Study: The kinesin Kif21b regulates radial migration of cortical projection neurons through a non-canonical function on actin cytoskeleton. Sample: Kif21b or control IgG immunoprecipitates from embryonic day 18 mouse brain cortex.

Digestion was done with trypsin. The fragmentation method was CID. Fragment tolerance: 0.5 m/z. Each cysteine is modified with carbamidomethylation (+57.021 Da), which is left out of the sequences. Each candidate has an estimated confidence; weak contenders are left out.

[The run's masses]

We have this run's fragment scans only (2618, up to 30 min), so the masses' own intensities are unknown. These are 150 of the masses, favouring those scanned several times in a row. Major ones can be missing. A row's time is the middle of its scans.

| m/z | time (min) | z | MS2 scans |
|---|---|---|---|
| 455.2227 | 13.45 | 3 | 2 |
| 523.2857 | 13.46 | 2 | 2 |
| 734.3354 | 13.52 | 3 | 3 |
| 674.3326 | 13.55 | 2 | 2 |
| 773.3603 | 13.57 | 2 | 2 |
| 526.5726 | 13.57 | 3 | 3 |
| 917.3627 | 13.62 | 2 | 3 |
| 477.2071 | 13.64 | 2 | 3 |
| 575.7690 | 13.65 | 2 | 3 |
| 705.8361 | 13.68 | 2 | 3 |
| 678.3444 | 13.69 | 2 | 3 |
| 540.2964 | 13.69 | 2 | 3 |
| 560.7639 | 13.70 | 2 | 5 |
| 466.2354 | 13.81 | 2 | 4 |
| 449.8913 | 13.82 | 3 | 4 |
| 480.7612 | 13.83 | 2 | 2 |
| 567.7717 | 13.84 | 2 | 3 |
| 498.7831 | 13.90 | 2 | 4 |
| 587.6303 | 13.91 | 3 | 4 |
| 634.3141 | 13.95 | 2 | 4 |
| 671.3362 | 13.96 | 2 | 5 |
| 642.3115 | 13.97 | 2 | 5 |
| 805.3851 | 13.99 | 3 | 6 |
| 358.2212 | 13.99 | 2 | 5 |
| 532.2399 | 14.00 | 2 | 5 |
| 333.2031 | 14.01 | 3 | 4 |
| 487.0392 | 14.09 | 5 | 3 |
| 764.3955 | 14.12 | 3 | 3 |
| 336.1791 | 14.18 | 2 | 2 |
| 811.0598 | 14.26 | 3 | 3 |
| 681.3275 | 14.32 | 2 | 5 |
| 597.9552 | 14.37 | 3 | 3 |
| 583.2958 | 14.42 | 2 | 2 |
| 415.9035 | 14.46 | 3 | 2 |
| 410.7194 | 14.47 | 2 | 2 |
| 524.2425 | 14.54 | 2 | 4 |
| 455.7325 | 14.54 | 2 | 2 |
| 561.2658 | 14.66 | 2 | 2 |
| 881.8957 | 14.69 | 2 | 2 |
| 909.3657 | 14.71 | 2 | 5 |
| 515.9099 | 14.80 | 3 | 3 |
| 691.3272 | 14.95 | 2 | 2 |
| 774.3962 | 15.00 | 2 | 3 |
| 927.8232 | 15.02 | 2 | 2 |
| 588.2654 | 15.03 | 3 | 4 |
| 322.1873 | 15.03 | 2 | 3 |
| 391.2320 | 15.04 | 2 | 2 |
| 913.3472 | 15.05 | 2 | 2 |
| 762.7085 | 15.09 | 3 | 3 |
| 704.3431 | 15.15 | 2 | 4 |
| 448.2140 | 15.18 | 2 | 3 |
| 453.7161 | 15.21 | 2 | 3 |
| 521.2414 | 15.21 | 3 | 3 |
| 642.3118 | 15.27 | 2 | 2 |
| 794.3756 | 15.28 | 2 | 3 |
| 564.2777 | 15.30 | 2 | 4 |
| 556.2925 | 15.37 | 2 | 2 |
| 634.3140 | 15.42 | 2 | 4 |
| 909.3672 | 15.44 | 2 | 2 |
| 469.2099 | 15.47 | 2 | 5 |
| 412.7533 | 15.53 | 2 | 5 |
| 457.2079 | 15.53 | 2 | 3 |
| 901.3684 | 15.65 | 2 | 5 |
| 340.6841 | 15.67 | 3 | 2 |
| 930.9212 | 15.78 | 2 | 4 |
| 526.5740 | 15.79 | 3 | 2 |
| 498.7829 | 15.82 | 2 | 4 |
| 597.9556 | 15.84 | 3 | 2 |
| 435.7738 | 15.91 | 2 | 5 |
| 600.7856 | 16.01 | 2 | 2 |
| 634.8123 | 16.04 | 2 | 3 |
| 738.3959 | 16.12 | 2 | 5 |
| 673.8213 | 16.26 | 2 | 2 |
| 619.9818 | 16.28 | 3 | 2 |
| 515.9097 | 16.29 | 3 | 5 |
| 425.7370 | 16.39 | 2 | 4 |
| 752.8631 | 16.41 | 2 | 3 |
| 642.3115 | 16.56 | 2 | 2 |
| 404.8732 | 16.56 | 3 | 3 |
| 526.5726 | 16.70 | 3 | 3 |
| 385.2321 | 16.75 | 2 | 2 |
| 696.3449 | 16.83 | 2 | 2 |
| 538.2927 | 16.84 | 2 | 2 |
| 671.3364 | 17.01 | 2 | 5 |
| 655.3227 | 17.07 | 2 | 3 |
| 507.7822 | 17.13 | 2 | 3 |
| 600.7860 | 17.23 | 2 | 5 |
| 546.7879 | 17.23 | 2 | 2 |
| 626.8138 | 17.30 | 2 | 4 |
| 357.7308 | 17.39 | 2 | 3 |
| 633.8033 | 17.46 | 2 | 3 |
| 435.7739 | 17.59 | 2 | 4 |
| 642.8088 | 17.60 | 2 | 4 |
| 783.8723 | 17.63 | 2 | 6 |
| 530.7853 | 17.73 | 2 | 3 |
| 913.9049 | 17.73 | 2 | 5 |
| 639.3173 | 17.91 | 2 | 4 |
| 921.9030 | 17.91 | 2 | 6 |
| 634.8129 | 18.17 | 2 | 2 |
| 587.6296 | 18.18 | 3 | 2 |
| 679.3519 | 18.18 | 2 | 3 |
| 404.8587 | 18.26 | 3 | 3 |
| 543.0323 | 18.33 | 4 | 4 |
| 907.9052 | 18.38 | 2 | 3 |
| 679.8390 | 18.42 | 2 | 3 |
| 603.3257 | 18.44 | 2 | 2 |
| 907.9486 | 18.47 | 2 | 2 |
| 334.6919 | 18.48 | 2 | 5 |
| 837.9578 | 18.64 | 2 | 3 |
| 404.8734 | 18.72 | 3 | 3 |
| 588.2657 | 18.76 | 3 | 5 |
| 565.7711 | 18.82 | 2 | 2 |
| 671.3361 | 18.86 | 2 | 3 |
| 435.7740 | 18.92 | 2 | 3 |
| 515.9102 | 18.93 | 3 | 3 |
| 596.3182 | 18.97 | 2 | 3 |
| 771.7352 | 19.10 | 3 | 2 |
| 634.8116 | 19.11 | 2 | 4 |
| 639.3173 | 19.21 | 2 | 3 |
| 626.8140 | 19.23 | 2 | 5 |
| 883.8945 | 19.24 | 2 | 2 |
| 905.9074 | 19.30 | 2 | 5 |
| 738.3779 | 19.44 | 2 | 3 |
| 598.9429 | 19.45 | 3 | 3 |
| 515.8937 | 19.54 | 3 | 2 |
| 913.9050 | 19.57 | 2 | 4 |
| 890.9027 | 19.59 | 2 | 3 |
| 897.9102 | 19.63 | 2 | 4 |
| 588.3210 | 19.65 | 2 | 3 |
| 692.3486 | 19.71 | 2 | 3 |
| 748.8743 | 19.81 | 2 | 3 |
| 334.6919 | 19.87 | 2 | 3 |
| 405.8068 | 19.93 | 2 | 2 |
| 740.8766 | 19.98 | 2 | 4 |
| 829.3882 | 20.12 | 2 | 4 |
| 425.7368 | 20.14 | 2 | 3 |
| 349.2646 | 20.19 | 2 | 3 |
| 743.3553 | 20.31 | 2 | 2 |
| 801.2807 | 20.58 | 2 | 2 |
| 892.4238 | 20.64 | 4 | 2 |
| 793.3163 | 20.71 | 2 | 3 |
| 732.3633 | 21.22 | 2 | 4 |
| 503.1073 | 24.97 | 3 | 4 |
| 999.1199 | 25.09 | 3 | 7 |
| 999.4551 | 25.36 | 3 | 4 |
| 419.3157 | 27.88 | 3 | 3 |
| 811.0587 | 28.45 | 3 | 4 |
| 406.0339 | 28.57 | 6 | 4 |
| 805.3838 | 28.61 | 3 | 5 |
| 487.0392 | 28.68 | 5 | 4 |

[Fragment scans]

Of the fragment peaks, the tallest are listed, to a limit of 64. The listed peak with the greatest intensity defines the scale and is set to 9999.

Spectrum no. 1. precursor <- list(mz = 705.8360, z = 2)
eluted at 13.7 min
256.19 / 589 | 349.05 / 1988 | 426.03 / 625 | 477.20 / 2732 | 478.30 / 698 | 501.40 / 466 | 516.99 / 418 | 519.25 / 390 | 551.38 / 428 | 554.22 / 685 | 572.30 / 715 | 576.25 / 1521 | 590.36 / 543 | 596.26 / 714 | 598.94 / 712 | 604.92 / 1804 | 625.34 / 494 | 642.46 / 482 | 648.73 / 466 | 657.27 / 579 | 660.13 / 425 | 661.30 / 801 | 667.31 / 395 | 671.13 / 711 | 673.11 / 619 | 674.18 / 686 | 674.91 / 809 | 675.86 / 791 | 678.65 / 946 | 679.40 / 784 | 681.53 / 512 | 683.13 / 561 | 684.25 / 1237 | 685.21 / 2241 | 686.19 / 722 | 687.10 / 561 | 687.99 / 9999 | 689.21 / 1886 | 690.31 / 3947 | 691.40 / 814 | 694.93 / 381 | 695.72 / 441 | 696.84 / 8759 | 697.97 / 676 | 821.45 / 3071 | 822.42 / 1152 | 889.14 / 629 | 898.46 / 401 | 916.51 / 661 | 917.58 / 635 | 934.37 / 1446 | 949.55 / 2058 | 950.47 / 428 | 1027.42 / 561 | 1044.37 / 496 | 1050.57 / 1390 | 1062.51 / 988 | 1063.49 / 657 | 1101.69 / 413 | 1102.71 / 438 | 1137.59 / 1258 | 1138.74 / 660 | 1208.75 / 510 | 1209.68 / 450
Proposed peptide: TTASTQMNVQSSR [high]
Ion assignments: prec-H2O++ at 696.84, y(6) at 690.31, y(7) at 821.45, y(4) at 477.20, y(8) at 949.55, y(3) at 349.05, y(11)++ at 604.92, y(5) at 576.25, b(9) at 934.37, y(9) at 1050.57, y(10) at 1137.59, y(7) iso1 at 822.42, b(10) at 1062.51, y(6) iso1 at 691.40, b(6)-H2O at 572.30, y(4) iso1 at 478.30, b(9)-H2O at 916.51, y(10) iso1 at 1138.74, b(10) iso1 at 1063.49, b(3)-H2O at 256.19, b(6) at 590.36, b(10)-H2O at 1044.37, y(8) iso1 at 950.47

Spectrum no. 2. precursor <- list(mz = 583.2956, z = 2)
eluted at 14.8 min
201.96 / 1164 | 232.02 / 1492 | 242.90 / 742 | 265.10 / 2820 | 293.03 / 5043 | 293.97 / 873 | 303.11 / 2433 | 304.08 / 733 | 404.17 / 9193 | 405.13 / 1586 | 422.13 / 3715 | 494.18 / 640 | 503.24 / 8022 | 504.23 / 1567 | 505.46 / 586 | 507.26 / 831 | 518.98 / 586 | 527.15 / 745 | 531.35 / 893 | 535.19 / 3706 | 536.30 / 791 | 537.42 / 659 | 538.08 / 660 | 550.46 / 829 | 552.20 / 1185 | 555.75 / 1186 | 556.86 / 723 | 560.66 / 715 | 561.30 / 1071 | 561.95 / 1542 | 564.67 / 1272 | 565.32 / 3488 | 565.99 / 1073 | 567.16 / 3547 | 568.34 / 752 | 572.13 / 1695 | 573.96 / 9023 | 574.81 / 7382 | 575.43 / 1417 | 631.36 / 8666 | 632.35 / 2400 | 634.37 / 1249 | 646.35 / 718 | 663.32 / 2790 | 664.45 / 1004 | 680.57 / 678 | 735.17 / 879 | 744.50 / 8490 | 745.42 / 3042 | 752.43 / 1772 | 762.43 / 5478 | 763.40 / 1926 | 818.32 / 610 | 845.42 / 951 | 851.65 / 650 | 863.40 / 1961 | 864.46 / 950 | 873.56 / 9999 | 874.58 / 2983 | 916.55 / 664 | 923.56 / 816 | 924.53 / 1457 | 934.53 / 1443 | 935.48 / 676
Proposed peptide: YEELQVTAGR [high]
Ion assignments: y(8) at 873.56, y(4) at 404.17, prec-H2O++ at 573.96, y(6) at 631.36, y(7) at 744.50, y(5) at 503.24, b(6) at 762.43, b(2) at 293.03, b(3) at 422.13, b(4) at 535.19, y(7) iso1 at 745.42, y(8) iso1 at 874.58, a(2) at 265.10, b(5) at 663.32, y(3) at 303.11, y(6) iso1 at 632.35, b(7) at 863.40, b(6) iso1 at 763.40, y(4) iso1 at 405.13, y(5) iso1 at 504.23, y(2) at 232.02, b(8) at 934.53, b(5) iso1 at 664.45, b(7)-H2O at 845.42, b(7) iso1 at 864.46, a(4) at 507.26, b(4) iso1 at 536.30, b(5)-NH3 at 646.35, b(8) iso1 at 935.48, b(8)-H2O at 916.55

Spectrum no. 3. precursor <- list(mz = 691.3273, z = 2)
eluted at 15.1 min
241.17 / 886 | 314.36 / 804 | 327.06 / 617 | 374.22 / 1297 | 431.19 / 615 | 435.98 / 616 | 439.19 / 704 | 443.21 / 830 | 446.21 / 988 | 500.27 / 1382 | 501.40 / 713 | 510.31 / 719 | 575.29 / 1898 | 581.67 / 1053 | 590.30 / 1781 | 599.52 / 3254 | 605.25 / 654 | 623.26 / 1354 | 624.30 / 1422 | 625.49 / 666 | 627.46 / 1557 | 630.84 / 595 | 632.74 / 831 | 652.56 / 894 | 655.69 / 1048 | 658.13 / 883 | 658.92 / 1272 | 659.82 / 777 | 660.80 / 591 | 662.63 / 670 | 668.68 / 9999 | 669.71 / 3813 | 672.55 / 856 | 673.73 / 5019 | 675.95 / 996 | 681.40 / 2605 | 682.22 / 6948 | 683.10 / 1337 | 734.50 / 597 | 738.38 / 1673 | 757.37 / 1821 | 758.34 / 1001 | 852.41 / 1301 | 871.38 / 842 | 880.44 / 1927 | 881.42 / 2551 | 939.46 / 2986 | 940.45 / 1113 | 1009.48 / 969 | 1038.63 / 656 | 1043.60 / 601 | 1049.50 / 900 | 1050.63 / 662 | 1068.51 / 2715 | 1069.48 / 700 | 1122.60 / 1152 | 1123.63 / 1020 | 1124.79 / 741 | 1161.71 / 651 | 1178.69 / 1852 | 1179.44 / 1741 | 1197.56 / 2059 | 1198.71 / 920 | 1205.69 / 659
Proposed peptide: ALEESNYELEGK [high]
Ion assignments: prec-H2O++ at 682.22, y(10)++ at 599.52, y(8) at 939.46, y(9) at 1068.51, y(10) at 1197.56, y(5) at 575.29, y(6) at 738.38, y(7) at 852.41, y(8) iso1 at 940.45, y(4) at 446.21, y(10) iso1 at 1198.71, b(9) at 1049.50, b(4) at 443.21, y(9) iso1 at 1069.48

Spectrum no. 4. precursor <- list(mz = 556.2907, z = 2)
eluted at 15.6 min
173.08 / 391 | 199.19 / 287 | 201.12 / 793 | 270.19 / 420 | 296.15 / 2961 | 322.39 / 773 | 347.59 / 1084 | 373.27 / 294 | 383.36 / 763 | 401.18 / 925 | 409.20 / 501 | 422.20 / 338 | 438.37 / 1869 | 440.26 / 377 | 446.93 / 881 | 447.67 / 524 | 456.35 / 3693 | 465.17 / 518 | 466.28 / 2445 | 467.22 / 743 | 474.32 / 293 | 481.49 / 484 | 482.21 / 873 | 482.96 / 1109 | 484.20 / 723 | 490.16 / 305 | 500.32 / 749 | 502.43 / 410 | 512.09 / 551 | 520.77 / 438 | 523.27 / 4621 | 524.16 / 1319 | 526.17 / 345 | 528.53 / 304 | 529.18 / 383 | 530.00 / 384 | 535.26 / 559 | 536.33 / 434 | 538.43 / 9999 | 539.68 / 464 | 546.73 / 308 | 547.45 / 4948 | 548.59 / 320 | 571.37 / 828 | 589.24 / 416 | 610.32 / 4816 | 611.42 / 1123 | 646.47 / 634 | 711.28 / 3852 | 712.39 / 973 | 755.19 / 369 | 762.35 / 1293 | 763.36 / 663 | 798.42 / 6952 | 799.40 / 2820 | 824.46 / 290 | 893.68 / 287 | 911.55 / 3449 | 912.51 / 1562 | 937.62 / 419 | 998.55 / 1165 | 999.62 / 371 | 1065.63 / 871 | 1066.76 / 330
Proposed peptide: ISISTSGGSFR [high]
Ion assignments: y(8) at 798.42, prec-H2O++ at 547.45, y(6) at 610.32, y(5) at 523.27, y(7) at 711.28, y(9)++ at 456.35, y(9) at 911.55, b(3)-H2O at 296.15, y(8) iso1 at 799.40, y(4) at 466.28, y(9) iso1 at 912.51, y(5) iso1 at 524.16, y(10) at 998.55, y(6) iso1 at 611.42, y(7) iso1 at 712.39, b(4) at 401.18, b(6)-H2O at 571.37, b(2) at 201.12, b(4)-H2O at 383.36, y(4) iso1 at 467.22, b(7) at 646.47, y(3) at 409.20, b(10) at 937.62, b(6) at 589.24, b(5) at 502.43, a(2) at 173.08, y(10) iso1 at 999.62, a(4) at 373.27, a(5) at 474.32

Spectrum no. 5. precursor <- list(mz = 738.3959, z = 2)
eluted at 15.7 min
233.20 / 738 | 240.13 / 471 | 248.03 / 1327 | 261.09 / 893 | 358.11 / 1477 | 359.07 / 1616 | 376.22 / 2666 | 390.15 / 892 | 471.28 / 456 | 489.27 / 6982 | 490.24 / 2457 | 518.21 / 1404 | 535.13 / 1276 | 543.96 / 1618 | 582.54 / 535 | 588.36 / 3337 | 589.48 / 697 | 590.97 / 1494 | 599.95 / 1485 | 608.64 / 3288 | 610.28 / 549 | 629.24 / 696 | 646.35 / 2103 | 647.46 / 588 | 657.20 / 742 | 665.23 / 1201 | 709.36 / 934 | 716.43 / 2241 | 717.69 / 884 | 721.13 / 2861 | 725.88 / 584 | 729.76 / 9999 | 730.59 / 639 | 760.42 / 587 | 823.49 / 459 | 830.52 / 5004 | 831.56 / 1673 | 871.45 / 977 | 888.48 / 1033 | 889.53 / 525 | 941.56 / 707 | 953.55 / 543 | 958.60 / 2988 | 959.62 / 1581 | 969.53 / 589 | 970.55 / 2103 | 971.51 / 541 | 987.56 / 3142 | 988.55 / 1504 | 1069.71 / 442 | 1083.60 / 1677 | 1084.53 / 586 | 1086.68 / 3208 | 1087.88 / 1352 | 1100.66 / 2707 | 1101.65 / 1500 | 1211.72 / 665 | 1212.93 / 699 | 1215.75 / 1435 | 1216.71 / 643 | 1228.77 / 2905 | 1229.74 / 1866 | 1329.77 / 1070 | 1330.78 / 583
Proposed peptide: FLEQQNQVLQTK [high]
Ion assignments: prec-H2O++ at 729.76, y(4) at 489.27, y(7) at 830.52, y(5) at 588.36, y(10)++ at 608.64, y(9) at 1086.68, b(8) at 987.56, y(8) at 958.60, b(10) at 1228.77, b(9) at 1100.66, y(3) at 376.22, y(4) iso1 at 490.24, y(6) at 716.43, b(5) at 646.35, b(8)-NH3 at 970.55, b(10) iso1 at 1229.74, b(9)-NH3 at 1083.60, y(7) iso1 at 831.56, y(9)++ at 543.96, y(8) iso1 at 959.62, b(8) iso1 at 988.55, b(9) iso1 at 1101.65, y(10) at 1215.75, b(4) at 518.21, y(9) iso1 at 1087.88, b(11) at 1329.77, b(7) at 888.48, b(7)-NH3 at 871.45, b(2) at 261.09, b(3) at 390.15, a(2) at 233.20, y(8)-NH3 at 941.56, y(5) iso1 at 589.48, b(5)-NH3 at 629.24, b(10)-NH3 at 1211.72, y(10) iso1 at 1216.71, b(8)-H2O at 969.53, b(5) iso1 at 647.46, b(6) at 760.42, b(9)-NH3 iso1 at 1084.53, b(11) iso1 at 1330.78, b(8)-NH3 iso1 at 971.51, b(7) iso1 at 889.53, y(9)-NH3 at 1069.71

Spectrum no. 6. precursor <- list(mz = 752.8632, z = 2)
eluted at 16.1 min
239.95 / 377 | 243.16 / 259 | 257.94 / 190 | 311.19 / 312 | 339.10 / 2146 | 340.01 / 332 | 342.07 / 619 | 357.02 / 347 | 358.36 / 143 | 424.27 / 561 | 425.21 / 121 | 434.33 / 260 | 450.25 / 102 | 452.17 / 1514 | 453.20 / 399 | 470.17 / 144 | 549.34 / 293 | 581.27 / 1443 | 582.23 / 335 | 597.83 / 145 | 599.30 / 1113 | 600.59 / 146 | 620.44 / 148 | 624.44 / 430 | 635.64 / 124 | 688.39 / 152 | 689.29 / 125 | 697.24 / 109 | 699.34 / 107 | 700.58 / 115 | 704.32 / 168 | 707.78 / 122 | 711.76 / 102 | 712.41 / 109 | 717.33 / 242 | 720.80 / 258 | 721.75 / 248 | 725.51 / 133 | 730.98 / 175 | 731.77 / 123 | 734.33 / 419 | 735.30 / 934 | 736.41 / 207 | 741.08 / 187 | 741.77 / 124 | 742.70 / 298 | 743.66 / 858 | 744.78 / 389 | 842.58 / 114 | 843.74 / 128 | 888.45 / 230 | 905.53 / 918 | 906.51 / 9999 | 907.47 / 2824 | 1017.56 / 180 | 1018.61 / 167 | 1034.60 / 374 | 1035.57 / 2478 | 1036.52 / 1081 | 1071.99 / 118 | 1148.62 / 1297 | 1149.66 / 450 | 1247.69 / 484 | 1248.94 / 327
Proposed peptide: EQVLEPM(+15.99)LN(+0.98)GTEK [high]
Ion assignments: y(8) at 906.51, y(8) iso1 at 907.47, y(9) at 1035.57, b(3)-H2O at 339.10, b(4)-H2O at 452.17, b(5)-H2O at 581.27, y(10) at 1148.62, b(5) at 599.30, y(9) iso1 at 1036.52, prec-H2O++ at 743.66, y(11) at 1247.69, y(10) iso1 at 1149.66, y(11)++ at 624.44, y(5) at 549.34, y(4) at 434.33, y(8)-H2O at 888.45

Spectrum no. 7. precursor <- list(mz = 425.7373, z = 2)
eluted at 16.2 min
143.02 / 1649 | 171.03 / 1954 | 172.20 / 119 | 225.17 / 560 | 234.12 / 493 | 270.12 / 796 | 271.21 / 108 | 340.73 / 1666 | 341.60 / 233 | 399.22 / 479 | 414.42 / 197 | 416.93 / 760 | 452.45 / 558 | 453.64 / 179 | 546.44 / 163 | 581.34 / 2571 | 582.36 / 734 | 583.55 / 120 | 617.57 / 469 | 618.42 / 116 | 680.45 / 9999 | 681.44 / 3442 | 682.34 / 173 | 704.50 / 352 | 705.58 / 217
Proposed peptide: GIVEFASK [high]
Ion assignments: y(6) at 680.45, y(6) iso1 at 681.44, y(5) at 581.34, b(2) at 171.03, y(6)++ at 340.73, a(2) at 143.02, b(3) at 270.12, prec-H2O++ at 416.93, y(5) iso1 at 582.36, y(4) at 452.45, y(2) at 234.12, b(4) at 399.22, b(6) at 617.57, b(7) at 704.50, y(4) iso1 at 453.64, b(5) at 546.44, b(6) iso1 at 618.42

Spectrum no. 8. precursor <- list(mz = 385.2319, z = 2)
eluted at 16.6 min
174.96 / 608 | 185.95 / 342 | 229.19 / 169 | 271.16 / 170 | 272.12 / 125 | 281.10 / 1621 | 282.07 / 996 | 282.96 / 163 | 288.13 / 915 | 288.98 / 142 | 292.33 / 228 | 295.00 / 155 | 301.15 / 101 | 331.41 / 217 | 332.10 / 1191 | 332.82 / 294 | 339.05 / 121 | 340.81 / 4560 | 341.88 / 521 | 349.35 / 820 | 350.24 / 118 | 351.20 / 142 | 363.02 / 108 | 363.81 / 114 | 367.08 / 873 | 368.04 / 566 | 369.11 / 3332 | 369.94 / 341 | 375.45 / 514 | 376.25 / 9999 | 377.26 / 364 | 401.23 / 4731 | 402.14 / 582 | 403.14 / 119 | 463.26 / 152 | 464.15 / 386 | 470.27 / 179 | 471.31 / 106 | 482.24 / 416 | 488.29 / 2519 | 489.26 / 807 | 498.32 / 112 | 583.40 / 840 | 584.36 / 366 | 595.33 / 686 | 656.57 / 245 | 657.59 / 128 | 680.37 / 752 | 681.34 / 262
Proposed peptide: SSILPPR [high]
Ion assignments: prec-H2O++ at 376.25, b(4) at 401.23, y(3) at 369.11, b(3) at 288.13, b(4) iso1 at 402.14, y(4) at 482.24, y(3) iso1 at 369.94

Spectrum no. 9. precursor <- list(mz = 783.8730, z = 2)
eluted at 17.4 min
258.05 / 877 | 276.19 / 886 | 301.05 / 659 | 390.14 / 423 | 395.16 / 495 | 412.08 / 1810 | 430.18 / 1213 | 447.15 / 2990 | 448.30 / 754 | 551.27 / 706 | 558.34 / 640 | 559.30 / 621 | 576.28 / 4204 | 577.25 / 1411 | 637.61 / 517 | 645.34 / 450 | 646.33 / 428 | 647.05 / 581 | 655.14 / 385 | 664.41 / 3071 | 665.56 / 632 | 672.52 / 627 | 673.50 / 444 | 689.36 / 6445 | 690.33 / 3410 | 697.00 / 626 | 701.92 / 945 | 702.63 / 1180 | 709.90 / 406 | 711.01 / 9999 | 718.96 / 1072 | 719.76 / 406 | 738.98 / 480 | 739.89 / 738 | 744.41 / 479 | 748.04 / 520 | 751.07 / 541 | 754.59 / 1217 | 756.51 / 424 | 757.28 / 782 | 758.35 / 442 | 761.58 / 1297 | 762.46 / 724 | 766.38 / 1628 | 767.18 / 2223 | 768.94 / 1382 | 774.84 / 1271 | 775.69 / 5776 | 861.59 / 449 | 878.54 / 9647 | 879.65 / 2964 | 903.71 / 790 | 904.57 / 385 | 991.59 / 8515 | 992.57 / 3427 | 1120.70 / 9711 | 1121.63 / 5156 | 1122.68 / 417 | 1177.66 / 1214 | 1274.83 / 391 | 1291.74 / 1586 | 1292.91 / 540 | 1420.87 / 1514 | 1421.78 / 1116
Proposed peptide: LGEHNIDVLEGNEQ [high]
Ion assignments: b(13)++ at 711.01, b(10) at 1120.70, b(8) at 878.54, b(9) at 991.59, y(6) at 689.36, b(10) iso1 at 1121.63, y(5) at 576.28, b(9) iso1 at 992.57, y(6) iso1 at 690.33, b(6) at 664.41, y(4) at 447.15, b(8) iso1 at 879.65, b(12) at 1291.74, b(13) at 1420.87, y(5) iso1 at 577.25, prec-H2O++ at 774.84, b(11) at 1177.66, y(4)-NH3 at 430.18, b(13) iso1 at 1421.78, b(13)-H2O++ at 701.92, y(2) at 276.19, y(4) iso1 at 448.30, b(5) at 551.27, y(5)-H2O at 558.34, b(6) iso1 at 665.56, b(12) iso1 at 1292.91, b(8)-NH3 at 861.59, y(3) at 390.14

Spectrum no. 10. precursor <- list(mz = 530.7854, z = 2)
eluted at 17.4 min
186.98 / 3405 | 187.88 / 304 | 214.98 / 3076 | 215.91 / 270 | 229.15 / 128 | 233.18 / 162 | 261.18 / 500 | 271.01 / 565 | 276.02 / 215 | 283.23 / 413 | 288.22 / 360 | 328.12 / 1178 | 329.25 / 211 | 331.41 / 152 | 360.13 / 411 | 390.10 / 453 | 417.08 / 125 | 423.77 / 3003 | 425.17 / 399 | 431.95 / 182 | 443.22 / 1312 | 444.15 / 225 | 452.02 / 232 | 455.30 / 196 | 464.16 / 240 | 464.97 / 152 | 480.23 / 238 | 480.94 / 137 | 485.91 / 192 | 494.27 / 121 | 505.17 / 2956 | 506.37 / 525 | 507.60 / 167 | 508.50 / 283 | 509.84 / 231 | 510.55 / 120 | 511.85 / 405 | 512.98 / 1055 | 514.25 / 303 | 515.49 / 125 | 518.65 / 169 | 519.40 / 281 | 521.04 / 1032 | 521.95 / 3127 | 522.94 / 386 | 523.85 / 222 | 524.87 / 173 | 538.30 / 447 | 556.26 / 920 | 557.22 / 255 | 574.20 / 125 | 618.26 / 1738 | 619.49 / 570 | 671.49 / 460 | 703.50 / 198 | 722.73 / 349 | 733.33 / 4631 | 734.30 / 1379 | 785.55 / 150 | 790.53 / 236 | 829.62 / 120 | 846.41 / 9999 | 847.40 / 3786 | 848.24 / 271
Proposed peptide: TLLDIDNTR [high]
Ion assignments: y(7) at 846.41, y(6) at 733.33, y(7) iso1 at 847.40, a(2) at 186.98, prec-H2O++ at 521.95, b(2) at 214.98, y(7)++ at 423.77, y(4) at 505.17, y(5) at 618.26, y(6) iso1 at 734.30, b(4) at 443.22, b(3) at 328.12, b(5) at 556.26, y(4) iso1 at 506.37, y(3) at 390.10, b(5)-H2O at 538.30, b(4)-H2O at 425.17, b(5) iso1 at 557.22, y(8)++ at 480.23, b(4) iso1 at 444.15, y(2) at 276.02

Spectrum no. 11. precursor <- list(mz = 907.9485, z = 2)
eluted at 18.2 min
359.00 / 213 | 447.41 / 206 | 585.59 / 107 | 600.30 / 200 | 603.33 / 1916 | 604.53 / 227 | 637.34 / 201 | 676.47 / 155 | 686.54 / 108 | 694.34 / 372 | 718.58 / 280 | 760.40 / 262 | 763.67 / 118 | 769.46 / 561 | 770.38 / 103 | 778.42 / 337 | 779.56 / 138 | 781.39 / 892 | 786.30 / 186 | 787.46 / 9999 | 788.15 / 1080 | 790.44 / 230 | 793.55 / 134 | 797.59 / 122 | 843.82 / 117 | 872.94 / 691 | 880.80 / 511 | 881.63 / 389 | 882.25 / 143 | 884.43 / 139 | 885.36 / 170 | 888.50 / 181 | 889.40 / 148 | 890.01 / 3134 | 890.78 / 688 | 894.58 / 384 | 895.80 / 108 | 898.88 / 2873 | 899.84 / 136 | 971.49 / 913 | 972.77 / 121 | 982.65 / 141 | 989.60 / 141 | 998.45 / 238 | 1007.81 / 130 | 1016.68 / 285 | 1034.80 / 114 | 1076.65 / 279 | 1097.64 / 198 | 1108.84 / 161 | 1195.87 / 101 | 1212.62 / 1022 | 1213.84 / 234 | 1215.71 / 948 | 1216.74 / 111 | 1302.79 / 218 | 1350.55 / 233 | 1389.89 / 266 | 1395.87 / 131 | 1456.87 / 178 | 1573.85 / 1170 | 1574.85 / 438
Proposed peptide: LQPSSSPETGLDPFPSR [high]
Ion assignments: y(15)++ at 787.46, prec-H2O++ at 898.88, y(5) at 603.33, y(15) at 1573.85, b(12) at 1212.62, y(11) at 1215.71, y(9)-H2O at 971.49, y(15) iso1 at 1574.85, y(15)-H2O++ at 778.42, y(6) at 718.58, y(13) at 1389.89, y(12) at 1302.79, y(11) iso1 at 1216.74

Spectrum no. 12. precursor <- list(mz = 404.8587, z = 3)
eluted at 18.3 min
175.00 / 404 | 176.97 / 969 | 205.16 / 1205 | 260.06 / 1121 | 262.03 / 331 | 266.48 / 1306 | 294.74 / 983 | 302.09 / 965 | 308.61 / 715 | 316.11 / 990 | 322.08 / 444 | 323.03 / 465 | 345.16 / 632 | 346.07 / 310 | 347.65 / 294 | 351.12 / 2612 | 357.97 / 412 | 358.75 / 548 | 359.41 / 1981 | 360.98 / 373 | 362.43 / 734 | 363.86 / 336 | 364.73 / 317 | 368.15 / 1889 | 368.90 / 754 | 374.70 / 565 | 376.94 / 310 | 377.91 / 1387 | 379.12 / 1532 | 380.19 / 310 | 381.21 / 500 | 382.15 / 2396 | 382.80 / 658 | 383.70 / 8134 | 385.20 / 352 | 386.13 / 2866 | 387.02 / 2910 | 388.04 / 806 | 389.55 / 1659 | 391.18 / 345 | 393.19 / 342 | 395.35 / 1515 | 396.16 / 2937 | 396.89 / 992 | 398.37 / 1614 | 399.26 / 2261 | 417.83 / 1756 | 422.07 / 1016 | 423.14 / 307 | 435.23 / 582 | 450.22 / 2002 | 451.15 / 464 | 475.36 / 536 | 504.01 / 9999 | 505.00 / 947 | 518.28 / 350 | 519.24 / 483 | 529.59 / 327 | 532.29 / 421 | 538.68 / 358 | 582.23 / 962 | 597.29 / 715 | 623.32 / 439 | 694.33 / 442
Proposed peptide: HEHQVM(+15.99)LM(+15.99)R [high]
Ion assignments: b(3)-H2O at 386.13, y(8)+++ at 359.41, b(6)++ at 389.55, b(4)++ at 266.48, b(5)++ at 316.11, y(4) at 582.23, y(3) at 435.23, y(2) at 322.08, b(4) at 532.29, y(1) at 175.00

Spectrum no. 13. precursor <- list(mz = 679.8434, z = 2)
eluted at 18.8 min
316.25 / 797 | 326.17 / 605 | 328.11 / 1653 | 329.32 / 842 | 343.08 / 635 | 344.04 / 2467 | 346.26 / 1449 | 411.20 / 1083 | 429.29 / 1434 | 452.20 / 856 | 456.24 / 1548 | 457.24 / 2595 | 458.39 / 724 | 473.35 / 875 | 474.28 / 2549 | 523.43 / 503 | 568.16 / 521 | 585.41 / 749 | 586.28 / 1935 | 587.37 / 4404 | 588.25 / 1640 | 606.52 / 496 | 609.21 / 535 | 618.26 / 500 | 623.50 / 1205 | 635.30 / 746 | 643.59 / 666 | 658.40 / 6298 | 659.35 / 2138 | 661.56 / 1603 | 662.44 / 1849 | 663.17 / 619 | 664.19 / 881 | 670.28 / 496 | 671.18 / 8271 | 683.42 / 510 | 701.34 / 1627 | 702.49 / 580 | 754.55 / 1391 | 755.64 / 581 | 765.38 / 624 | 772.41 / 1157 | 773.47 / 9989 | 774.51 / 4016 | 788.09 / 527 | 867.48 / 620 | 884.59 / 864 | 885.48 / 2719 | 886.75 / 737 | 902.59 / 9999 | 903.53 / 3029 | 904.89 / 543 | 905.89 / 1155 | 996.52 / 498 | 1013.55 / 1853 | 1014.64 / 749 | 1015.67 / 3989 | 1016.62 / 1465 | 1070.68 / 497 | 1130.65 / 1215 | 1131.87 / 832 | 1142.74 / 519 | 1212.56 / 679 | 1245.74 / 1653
Proposed peptide: LN(+0.98)DLEDALQQAK [high]
Ion assignments: y(8) at 902.59, y(7) at 773.47, prec-H2O++ at 671.18, y(6) at 658.40, y(5) at 587.37, y(7) iso1 at 774.51, y(9) at 1015.67, y(8) iso1 at 903.53, b(8) at 885.48, b(4) at 457.24, y(4) at 474.28, b(3) at 344.04, y(6) iso1 at 659.35, b(5) at 586.28, b(9) at 1013.55, y(11) at 1245.74, y(5) iso1 at 588.25, b(6) at 701.34, y(4)-H2O at 456.24, y(9) iso1 at 1016.62, y(3) at 346.26, a(4) at 429.29, y(10) at 1130.65, y(11)++ at 623.50, b(7) at 772.41, a(3) at 316.25, b(9) iso1 at 1014.64, b(4) iso1 at 458.39, b(11) at 1212.56, b(8)-H2O at 867.48, b(3)-H2O at 326.17, b(6) iso1 at 702.49, b(5)-H2O at 568.16, b(6)-H2O at 683.42, b(9)-NH3 at 996.52

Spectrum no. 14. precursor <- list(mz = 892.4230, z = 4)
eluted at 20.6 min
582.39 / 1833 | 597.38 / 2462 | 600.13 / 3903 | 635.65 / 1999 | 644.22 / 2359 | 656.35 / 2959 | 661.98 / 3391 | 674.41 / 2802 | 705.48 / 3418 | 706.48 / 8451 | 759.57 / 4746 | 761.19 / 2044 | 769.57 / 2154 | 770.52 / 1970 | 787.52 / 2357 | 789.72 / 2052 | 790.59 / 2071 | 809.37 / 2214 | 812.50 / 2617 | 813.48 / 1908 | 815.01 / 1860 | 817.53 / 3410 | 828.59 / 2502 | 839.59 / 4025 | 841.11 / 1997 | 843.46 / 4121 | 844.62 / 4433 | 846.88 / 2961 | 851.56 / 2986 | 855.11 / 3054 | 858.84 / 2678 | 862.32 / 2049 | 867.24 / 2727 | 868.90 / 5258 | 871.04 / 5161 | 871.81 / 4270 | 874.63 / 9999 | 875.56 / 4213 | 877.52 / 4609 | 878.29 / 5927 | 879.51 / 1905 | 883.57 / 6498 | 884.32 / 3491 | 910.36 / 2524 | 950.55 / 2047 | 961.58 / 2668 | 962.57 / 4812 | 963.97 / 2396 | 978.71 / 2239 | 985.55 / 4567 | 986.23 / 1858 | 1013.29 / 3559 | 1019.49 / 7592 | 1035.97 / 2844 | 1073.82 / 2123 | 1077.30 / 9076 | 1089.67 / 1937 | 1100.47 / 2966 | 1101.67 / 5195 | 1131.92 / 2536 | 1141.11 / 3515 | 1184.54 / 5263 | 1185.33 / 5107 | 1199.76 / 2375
Proposed peptide: TPEVTCVVVDVSQDDPEVQFTWYINNEQVR [fairly high]
Ion assignments: y(17)++ at 1077.30, y(16)++ at 1019.49, y(19)++ at 1184.54, y(6) at 759.57, b(9) or b(18)++ at 985.55, y(18)++ at 1141.11, b(10) at 1100.47, b(11) at 1199.76, b(7) at 787.52

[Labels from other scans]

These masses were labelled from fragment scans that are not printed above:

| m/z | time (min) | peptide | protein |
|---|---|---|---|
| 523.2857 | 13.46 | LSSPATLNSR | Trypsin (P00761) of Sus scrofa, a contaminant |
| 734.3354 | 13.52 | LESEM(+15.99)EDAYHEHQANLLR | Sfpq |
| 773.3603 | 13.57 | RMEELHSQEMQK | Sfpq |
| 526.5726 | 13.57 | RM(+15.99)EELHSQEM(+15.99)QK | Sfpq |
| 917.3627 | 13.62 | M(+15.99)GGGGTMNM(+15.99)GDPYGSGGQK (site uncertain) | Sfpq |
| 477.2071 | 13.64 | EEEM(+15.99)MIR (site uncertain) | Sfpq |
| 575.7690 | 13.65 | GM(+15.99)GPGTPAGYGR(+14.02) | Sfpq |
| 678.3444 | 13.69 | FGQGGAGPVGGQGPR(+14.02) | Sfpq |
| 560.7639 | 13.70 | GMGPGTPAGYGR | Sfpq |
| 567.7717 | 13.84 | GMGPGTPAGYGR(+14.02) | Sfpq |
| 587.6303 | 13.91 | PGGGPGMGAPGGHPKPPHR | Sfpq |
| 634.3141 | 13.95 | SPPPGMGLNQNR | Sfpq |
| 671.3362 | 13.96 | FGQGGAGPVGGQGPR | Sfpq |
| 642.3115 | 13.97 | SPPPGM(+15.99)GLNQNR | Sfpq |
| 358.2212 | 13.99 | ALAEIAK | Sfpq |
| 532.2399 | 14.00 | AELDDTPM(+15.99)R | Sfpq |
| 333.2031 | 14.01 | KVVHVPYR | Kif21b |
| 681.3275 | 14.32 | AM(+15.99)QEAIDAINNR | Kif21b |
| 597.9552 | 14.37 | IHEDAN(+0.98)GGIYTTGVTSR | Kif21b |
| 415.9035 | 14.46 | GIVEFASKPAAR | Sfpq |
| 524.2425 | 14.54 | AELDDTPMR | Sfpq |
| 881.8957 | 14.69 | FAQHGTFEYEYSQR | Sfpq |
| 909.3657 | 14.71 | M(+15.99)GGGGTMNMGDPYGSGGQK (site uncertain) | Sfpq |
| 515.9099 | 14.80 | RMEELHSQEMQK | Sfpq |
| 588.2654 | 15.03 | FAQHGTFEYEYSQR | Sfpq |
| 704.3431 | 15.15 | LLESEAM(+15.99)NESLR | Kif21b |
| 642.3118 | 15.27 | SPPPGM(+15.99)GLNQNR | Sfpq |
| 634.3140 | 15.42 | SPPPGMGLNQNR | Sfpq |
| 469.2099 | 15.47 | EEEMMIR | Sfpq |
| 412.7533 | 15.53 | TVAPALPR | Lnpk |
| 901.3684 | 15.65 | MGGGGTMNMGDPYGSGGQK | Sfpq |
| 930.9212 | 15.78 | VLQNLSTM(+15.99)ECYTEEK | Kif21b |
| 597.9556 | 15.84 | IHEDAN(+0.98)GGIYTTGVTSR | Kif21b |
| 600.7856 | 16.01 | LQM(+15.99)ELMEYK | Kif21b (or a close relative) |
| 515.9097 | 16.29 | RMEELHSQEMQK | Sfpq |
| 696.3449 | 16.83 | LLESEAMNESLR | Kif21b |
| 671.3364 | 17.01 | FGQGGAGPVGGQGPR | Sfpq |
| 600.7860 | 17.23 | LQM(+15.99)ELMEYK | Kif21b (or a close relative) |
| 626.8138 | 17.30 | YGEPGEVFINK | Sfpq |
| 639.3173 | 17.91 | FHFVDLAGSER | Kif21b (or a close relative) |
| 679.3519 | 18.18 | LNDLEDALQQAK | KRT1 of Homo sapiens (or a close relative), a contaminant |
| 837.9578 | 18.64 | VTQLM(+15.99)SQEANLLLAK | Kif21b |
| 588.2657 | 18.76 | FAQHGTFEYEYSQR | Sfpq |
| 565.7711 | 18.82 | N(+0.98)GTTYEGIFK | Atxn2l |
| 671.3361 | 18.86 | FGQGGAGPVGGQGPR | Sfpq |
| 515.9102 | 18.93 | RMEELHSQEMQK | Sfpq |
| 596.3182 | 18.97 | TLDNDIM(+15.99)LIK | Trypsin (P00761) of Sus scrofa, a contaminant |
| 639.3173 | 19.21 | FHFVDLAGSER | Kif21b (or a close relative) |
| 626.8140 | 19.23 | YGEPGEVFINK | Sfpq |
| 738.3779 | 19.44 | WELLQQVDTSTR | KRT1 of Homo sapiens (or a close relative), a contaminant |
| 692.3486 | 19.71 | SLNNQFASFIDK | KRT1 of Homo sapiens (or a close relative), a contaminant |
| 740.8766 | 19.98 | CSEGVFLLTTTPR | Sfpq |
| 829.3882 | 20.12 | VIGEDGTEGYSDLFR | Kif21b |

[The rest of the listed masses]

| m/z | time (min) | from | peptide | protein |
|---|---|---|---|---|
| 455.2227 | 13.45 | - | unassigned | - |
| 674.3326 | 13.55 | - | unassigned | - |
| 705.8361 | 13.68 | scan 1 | TTASTQMNVQSSR | Kif21b (or a close relative) |
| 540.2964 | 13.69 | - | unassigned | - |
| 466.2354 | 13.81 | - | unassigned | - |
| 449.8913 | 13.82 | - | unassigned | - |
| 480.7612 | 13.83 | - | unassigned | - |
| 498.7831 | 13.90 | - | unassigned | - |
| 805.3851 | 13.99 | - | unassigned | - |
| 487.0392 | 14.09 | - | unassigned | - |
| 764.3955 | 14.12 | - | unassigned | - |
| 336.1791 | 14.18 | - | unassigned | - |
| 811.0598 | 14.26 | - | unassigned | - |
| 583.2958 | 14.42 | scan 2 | YEELQVTAGR | KRT6A of Homo sapiens (or a close relative), a contaminant |
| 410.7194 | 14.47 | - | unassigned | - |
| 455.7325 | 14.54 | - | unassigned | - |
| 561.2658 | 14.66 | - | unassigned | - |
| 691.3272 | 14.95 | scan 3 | ALEESNYELEGK | KRT10 of Homo sapiens (or a close relative), a contaminant |
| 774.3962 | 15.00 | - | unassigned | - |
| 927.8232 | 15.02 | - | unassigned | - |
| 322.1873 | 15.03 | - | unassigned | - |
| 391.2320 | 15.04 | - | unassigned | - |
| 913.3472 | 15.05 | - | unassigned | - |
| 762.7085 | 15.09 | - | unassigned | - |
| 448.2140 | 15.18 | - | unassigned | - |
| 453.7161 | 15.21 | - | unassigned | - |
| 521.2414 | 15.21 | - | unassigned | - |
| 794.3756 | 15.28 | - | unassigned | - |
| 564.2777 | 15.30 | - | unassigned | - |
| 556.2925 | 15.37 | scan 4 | ISISTSGGSFR | KRT5 of Homo sapiens (or a close relative), a contaminant |
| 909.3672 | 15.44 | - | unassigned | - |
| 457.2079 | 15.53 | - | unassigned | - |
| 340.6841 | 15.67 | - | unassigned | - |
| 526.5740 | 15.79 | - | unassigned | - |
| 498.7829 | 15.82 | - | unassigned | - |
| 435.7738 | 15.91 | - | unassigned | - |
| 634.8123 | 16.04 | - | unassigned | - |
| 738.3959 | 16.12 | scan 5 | FLEQQNQVLQTK | KRT2 of Homo sapiens (or a close relative), a contaminant |
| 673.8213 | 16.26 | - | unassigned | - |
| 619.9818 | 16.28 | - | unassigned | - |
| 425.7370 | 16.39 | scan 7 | GIVEFASK | Sfpq |
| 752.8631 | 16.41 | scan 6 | EQVLEPM(+15.99)LN(+0.98)GTEK | Top2a |
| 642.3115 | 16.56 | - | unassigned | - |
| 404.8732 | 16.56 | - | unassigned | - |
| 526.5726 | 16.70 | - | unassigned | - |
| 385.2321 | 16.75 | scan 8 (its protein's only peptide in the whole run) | SSILPPR | Map2 (rests on one peptide) |
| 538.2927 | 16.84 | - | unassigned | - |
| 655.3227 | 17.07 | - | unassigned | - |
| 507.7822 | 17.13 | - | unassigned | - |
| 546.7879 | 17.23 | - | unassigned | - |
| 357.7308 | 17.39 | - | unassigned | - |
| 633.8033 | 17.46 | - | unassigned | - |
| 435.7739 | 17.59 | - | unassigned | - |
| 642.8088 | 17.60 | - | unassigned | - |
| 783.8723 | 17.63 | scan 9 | LGEHNIDVLEGNEQ | Trypsin (P00761) of Sus scrofa, a contaminant |
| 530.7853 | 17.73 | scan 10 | TLLDIDNTR | KRT9 of Homo sapiens (or a close relative), a contaminant |
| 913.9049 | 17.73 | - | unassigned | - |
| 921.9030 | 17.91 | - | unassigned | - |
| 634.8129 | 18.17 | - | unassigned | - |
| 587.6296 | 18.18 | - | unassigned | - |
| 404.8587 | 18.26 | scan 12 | HEHQVM(+15.99)LM(+15.99)R | Nono |
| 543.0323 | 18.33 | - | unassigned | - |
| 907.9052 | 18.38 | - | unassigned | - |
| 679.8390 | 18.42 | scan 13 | LN(+0.98)DLEDALQQAK | KRT1 of Homo sapiens (or a close relative), a contaminant |
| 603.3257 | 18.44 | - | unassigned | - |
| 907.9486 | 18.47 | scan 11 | LQPSSSPETGLDPFPSR | Atxn2l |
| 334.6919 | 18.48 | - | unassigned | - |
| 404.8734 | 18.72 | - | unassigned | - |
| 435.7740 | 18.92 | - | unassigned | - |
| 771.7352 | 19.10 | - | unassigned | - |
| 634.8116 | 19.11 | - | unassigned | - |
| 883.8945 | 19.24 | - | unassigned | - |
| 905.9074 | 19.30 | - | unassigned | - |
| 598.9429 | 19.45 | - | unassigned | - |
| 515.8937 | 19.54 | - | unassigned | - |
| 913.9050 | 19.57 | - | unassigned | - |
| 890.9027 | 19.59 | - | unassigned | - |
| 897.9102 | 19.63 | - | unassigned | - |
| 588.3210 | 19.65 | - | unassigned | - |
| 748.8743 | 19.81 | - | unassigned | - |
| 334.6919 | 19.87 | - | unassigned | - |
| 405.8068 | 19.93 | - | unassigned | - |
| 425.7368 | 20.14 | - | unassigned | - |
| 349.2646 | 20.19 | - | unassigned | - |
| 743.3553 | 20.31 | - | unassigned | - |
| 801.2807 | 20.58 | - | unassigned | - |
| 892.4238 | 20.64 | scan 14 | TPEVTCVVVDVSQDDPEVQFTWYINNEQVR | - |
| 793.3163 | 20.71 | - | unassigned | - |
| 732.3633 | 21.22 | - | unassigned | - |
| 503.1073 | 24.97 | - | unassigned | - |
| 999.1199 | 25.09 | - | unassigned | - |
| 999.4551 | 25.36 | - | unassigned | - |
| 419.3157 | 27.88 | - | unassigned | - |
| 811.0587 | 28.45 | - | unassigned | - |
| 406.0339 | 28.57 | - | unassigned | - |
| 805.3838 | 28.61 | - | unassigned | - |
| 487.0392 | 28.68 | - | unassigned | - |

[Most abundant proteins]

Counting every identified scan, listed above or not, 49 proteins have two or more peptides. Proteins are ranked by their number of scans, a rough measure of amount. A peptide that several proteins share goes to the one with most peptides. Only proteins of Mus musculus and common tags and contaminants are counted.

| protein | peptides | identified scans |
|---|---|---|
| Splicing factor, proline- and glutamine-rich (Sfpq, Q8VIJ6) | 46 | 272 |
| Kinesin-like protein KIF21B (Kif21b, Q9QXL1) | 44 | 121 |
| Trypsin (P00761, Sus scrofa), a common contaminant | 22 | 52 |
| Keratin, type II cytoskeletal 1 (KRT1, P04264, Homo sapiens), a common contaminant | 22 | 45 |
| DNA topoisomerase 2-alpha (Top2a, Q01320) | 25 | 44 |
| Keratin, type II cytoskeletal 2 epidermal (KRT2, P35908, Homo sapiens), a common contaminant | 15 | 25 |
| Keratin, type I cytoskeletal 9 (KRT9, P35527, Homo sapiens), a common contaminant | 14 | 25 |
| Keratin, type I cytoskeletal 10 (KRT10, P13645, Homo sapiens), a common contaminant | 16 | 20 |
| Alpha-actinin-4 (Actn4, P57780) | 14 | 15 |
| Ataxin-2-like protein (Atxn2l, Q7TQH0) | 12 | 15 |
| Keratin, type II cytoskeletal 5 (KRT5, P13647, Homo sapiens), a common contaminant | 12 | 14 |
| Cyclin-dependent kinase 11B (Cdk11b, P24788) | 11 | 13 |
| Volume-regulated anion channel subunit LRRC8C (Lrrc8c, Q8R502) | 8 | 10 |
| Transcription intermediary factor 1-beta (Trim28, Q62318) | 7 | 10 |
| Stromal interaction molecule 2 (Stim2, P83093) | 8 | 9 |
| Keratin, type I cytoskeletal 14 (KRT14, P02533, Homo sapiens), a common contaminant | 8 | 9 |
| Hepatocyte growth factor-regulated tyrosine kinase substrate (Hgs, Q99LI8) | 6 | 7 |
| Matrin-3 (Matr3, Q8K310) | 5 | 5 |
| Splicing factor 3B subunit 2 (Sf3b2, Q3UJB0) | 4 | 5 |
| Kinesin-like protein KIF20A (Kif20a, P97329) | 4 | 4 |
| Volume-regulated anion channel subunit LRRC8A (Lrrc8a, Q80WG5) | 4 | 4 |
| Non-POU domain-containing octamer-binding protein (Nono, Q99K48) | 4 | 4 |
| Alpha-actinin-1 (Actn1, Q7TPR4) | 4 | 4 |
| BUD13 homolog (Bud13, Q8R149) | 4 | 4 |
| 26S proteasome non-ATPase regulatory subunit 2 (Psmd2, Q8VDM4) | 4 | 4 |
| TOX high mobility group box family member 4 (Tox4, Q8BU11) | 4 | 4 |
| Keratin, type II cytoskeletal 6A (KRT6A, P02538, Homo sapiens), a common contaminant | 4 | 4 |
| Cytochrome c (CYCS, P62894, Bos taurus), a common contaminant | 3 | 4 |
| Heterogeneous nuclear ribonucleoprotein U (Hnrnpu, Q8VEK3) | 3 | 3 |
| Prelamin-A/C (Lmna, P48678) | 3 | 3 |
| Ribosome biogenesis protein BOP1 (Bop1, P97452) | 3 | 3 |
| Cleavage and polyadenylation specificity factor subunit 2 (Cpsf2, O35218) | 3 | 3 |
| Lysine-specific demethylase 9 (Rsbn1, Q80T69) | 3 | 3 |
| Protein Jade-3 (Jade3, Q6IE82) | 2 | 2 |
| Inhibitor of nuclear factor kappa-B kinase subunit beta (Ikbkb, O88351) | 2 | 2 |
| YTH domain-containing protein 1 (Ythdc1, E9Q5K9) | 2 | 2 |
| Nucleolar RNA helicase 2 (Ddx21, Q9JIK5) | 2 | 2 |
| Scaffold attachment factor B1 (Safb, D3YXK2) | 2 | 2 |
| Elongin-A (Eloa, Q8CB77) | 2 | 2 |
| Zinc finger CCHC domain-containing protein 8 (Zcchc8, Q9CYA6) | 2 | 2 |
| DNA replication licensing factor MCM4 (Mcm4, P49717) | 2 | 2 |
| Coatomer subunit beta (Copb1, Q9JIF7) | 2 | 2 |
| RNA-binding protein 25 (Rbm25, B2RY56) | 2 | 2 |
| Endoplasmic reticulum junction formation protein lunapark (Lnpk, Q7TQ95) | 2 | 2 |
| Oxysterol-binding protein-related protein 9 (Osbpl9, A2A8Z1) | 2 | 2 |
| Serine/threonine-protein phosphatase 1 regulatory subunit 10 (Ppp1r10, Q80W00) | 2 | 2 |
| Paired amphipathic helix protein Sin3a (Sin3a, Q60520) | 2 | 2 |
| Albumin (ALB, P02769, Bos taurus), a common contaminant | 2 | 2 |
| Desmoglein-1 (DSG1, Q02413, Homo sapiens), a common contaminant | 2 | 2 |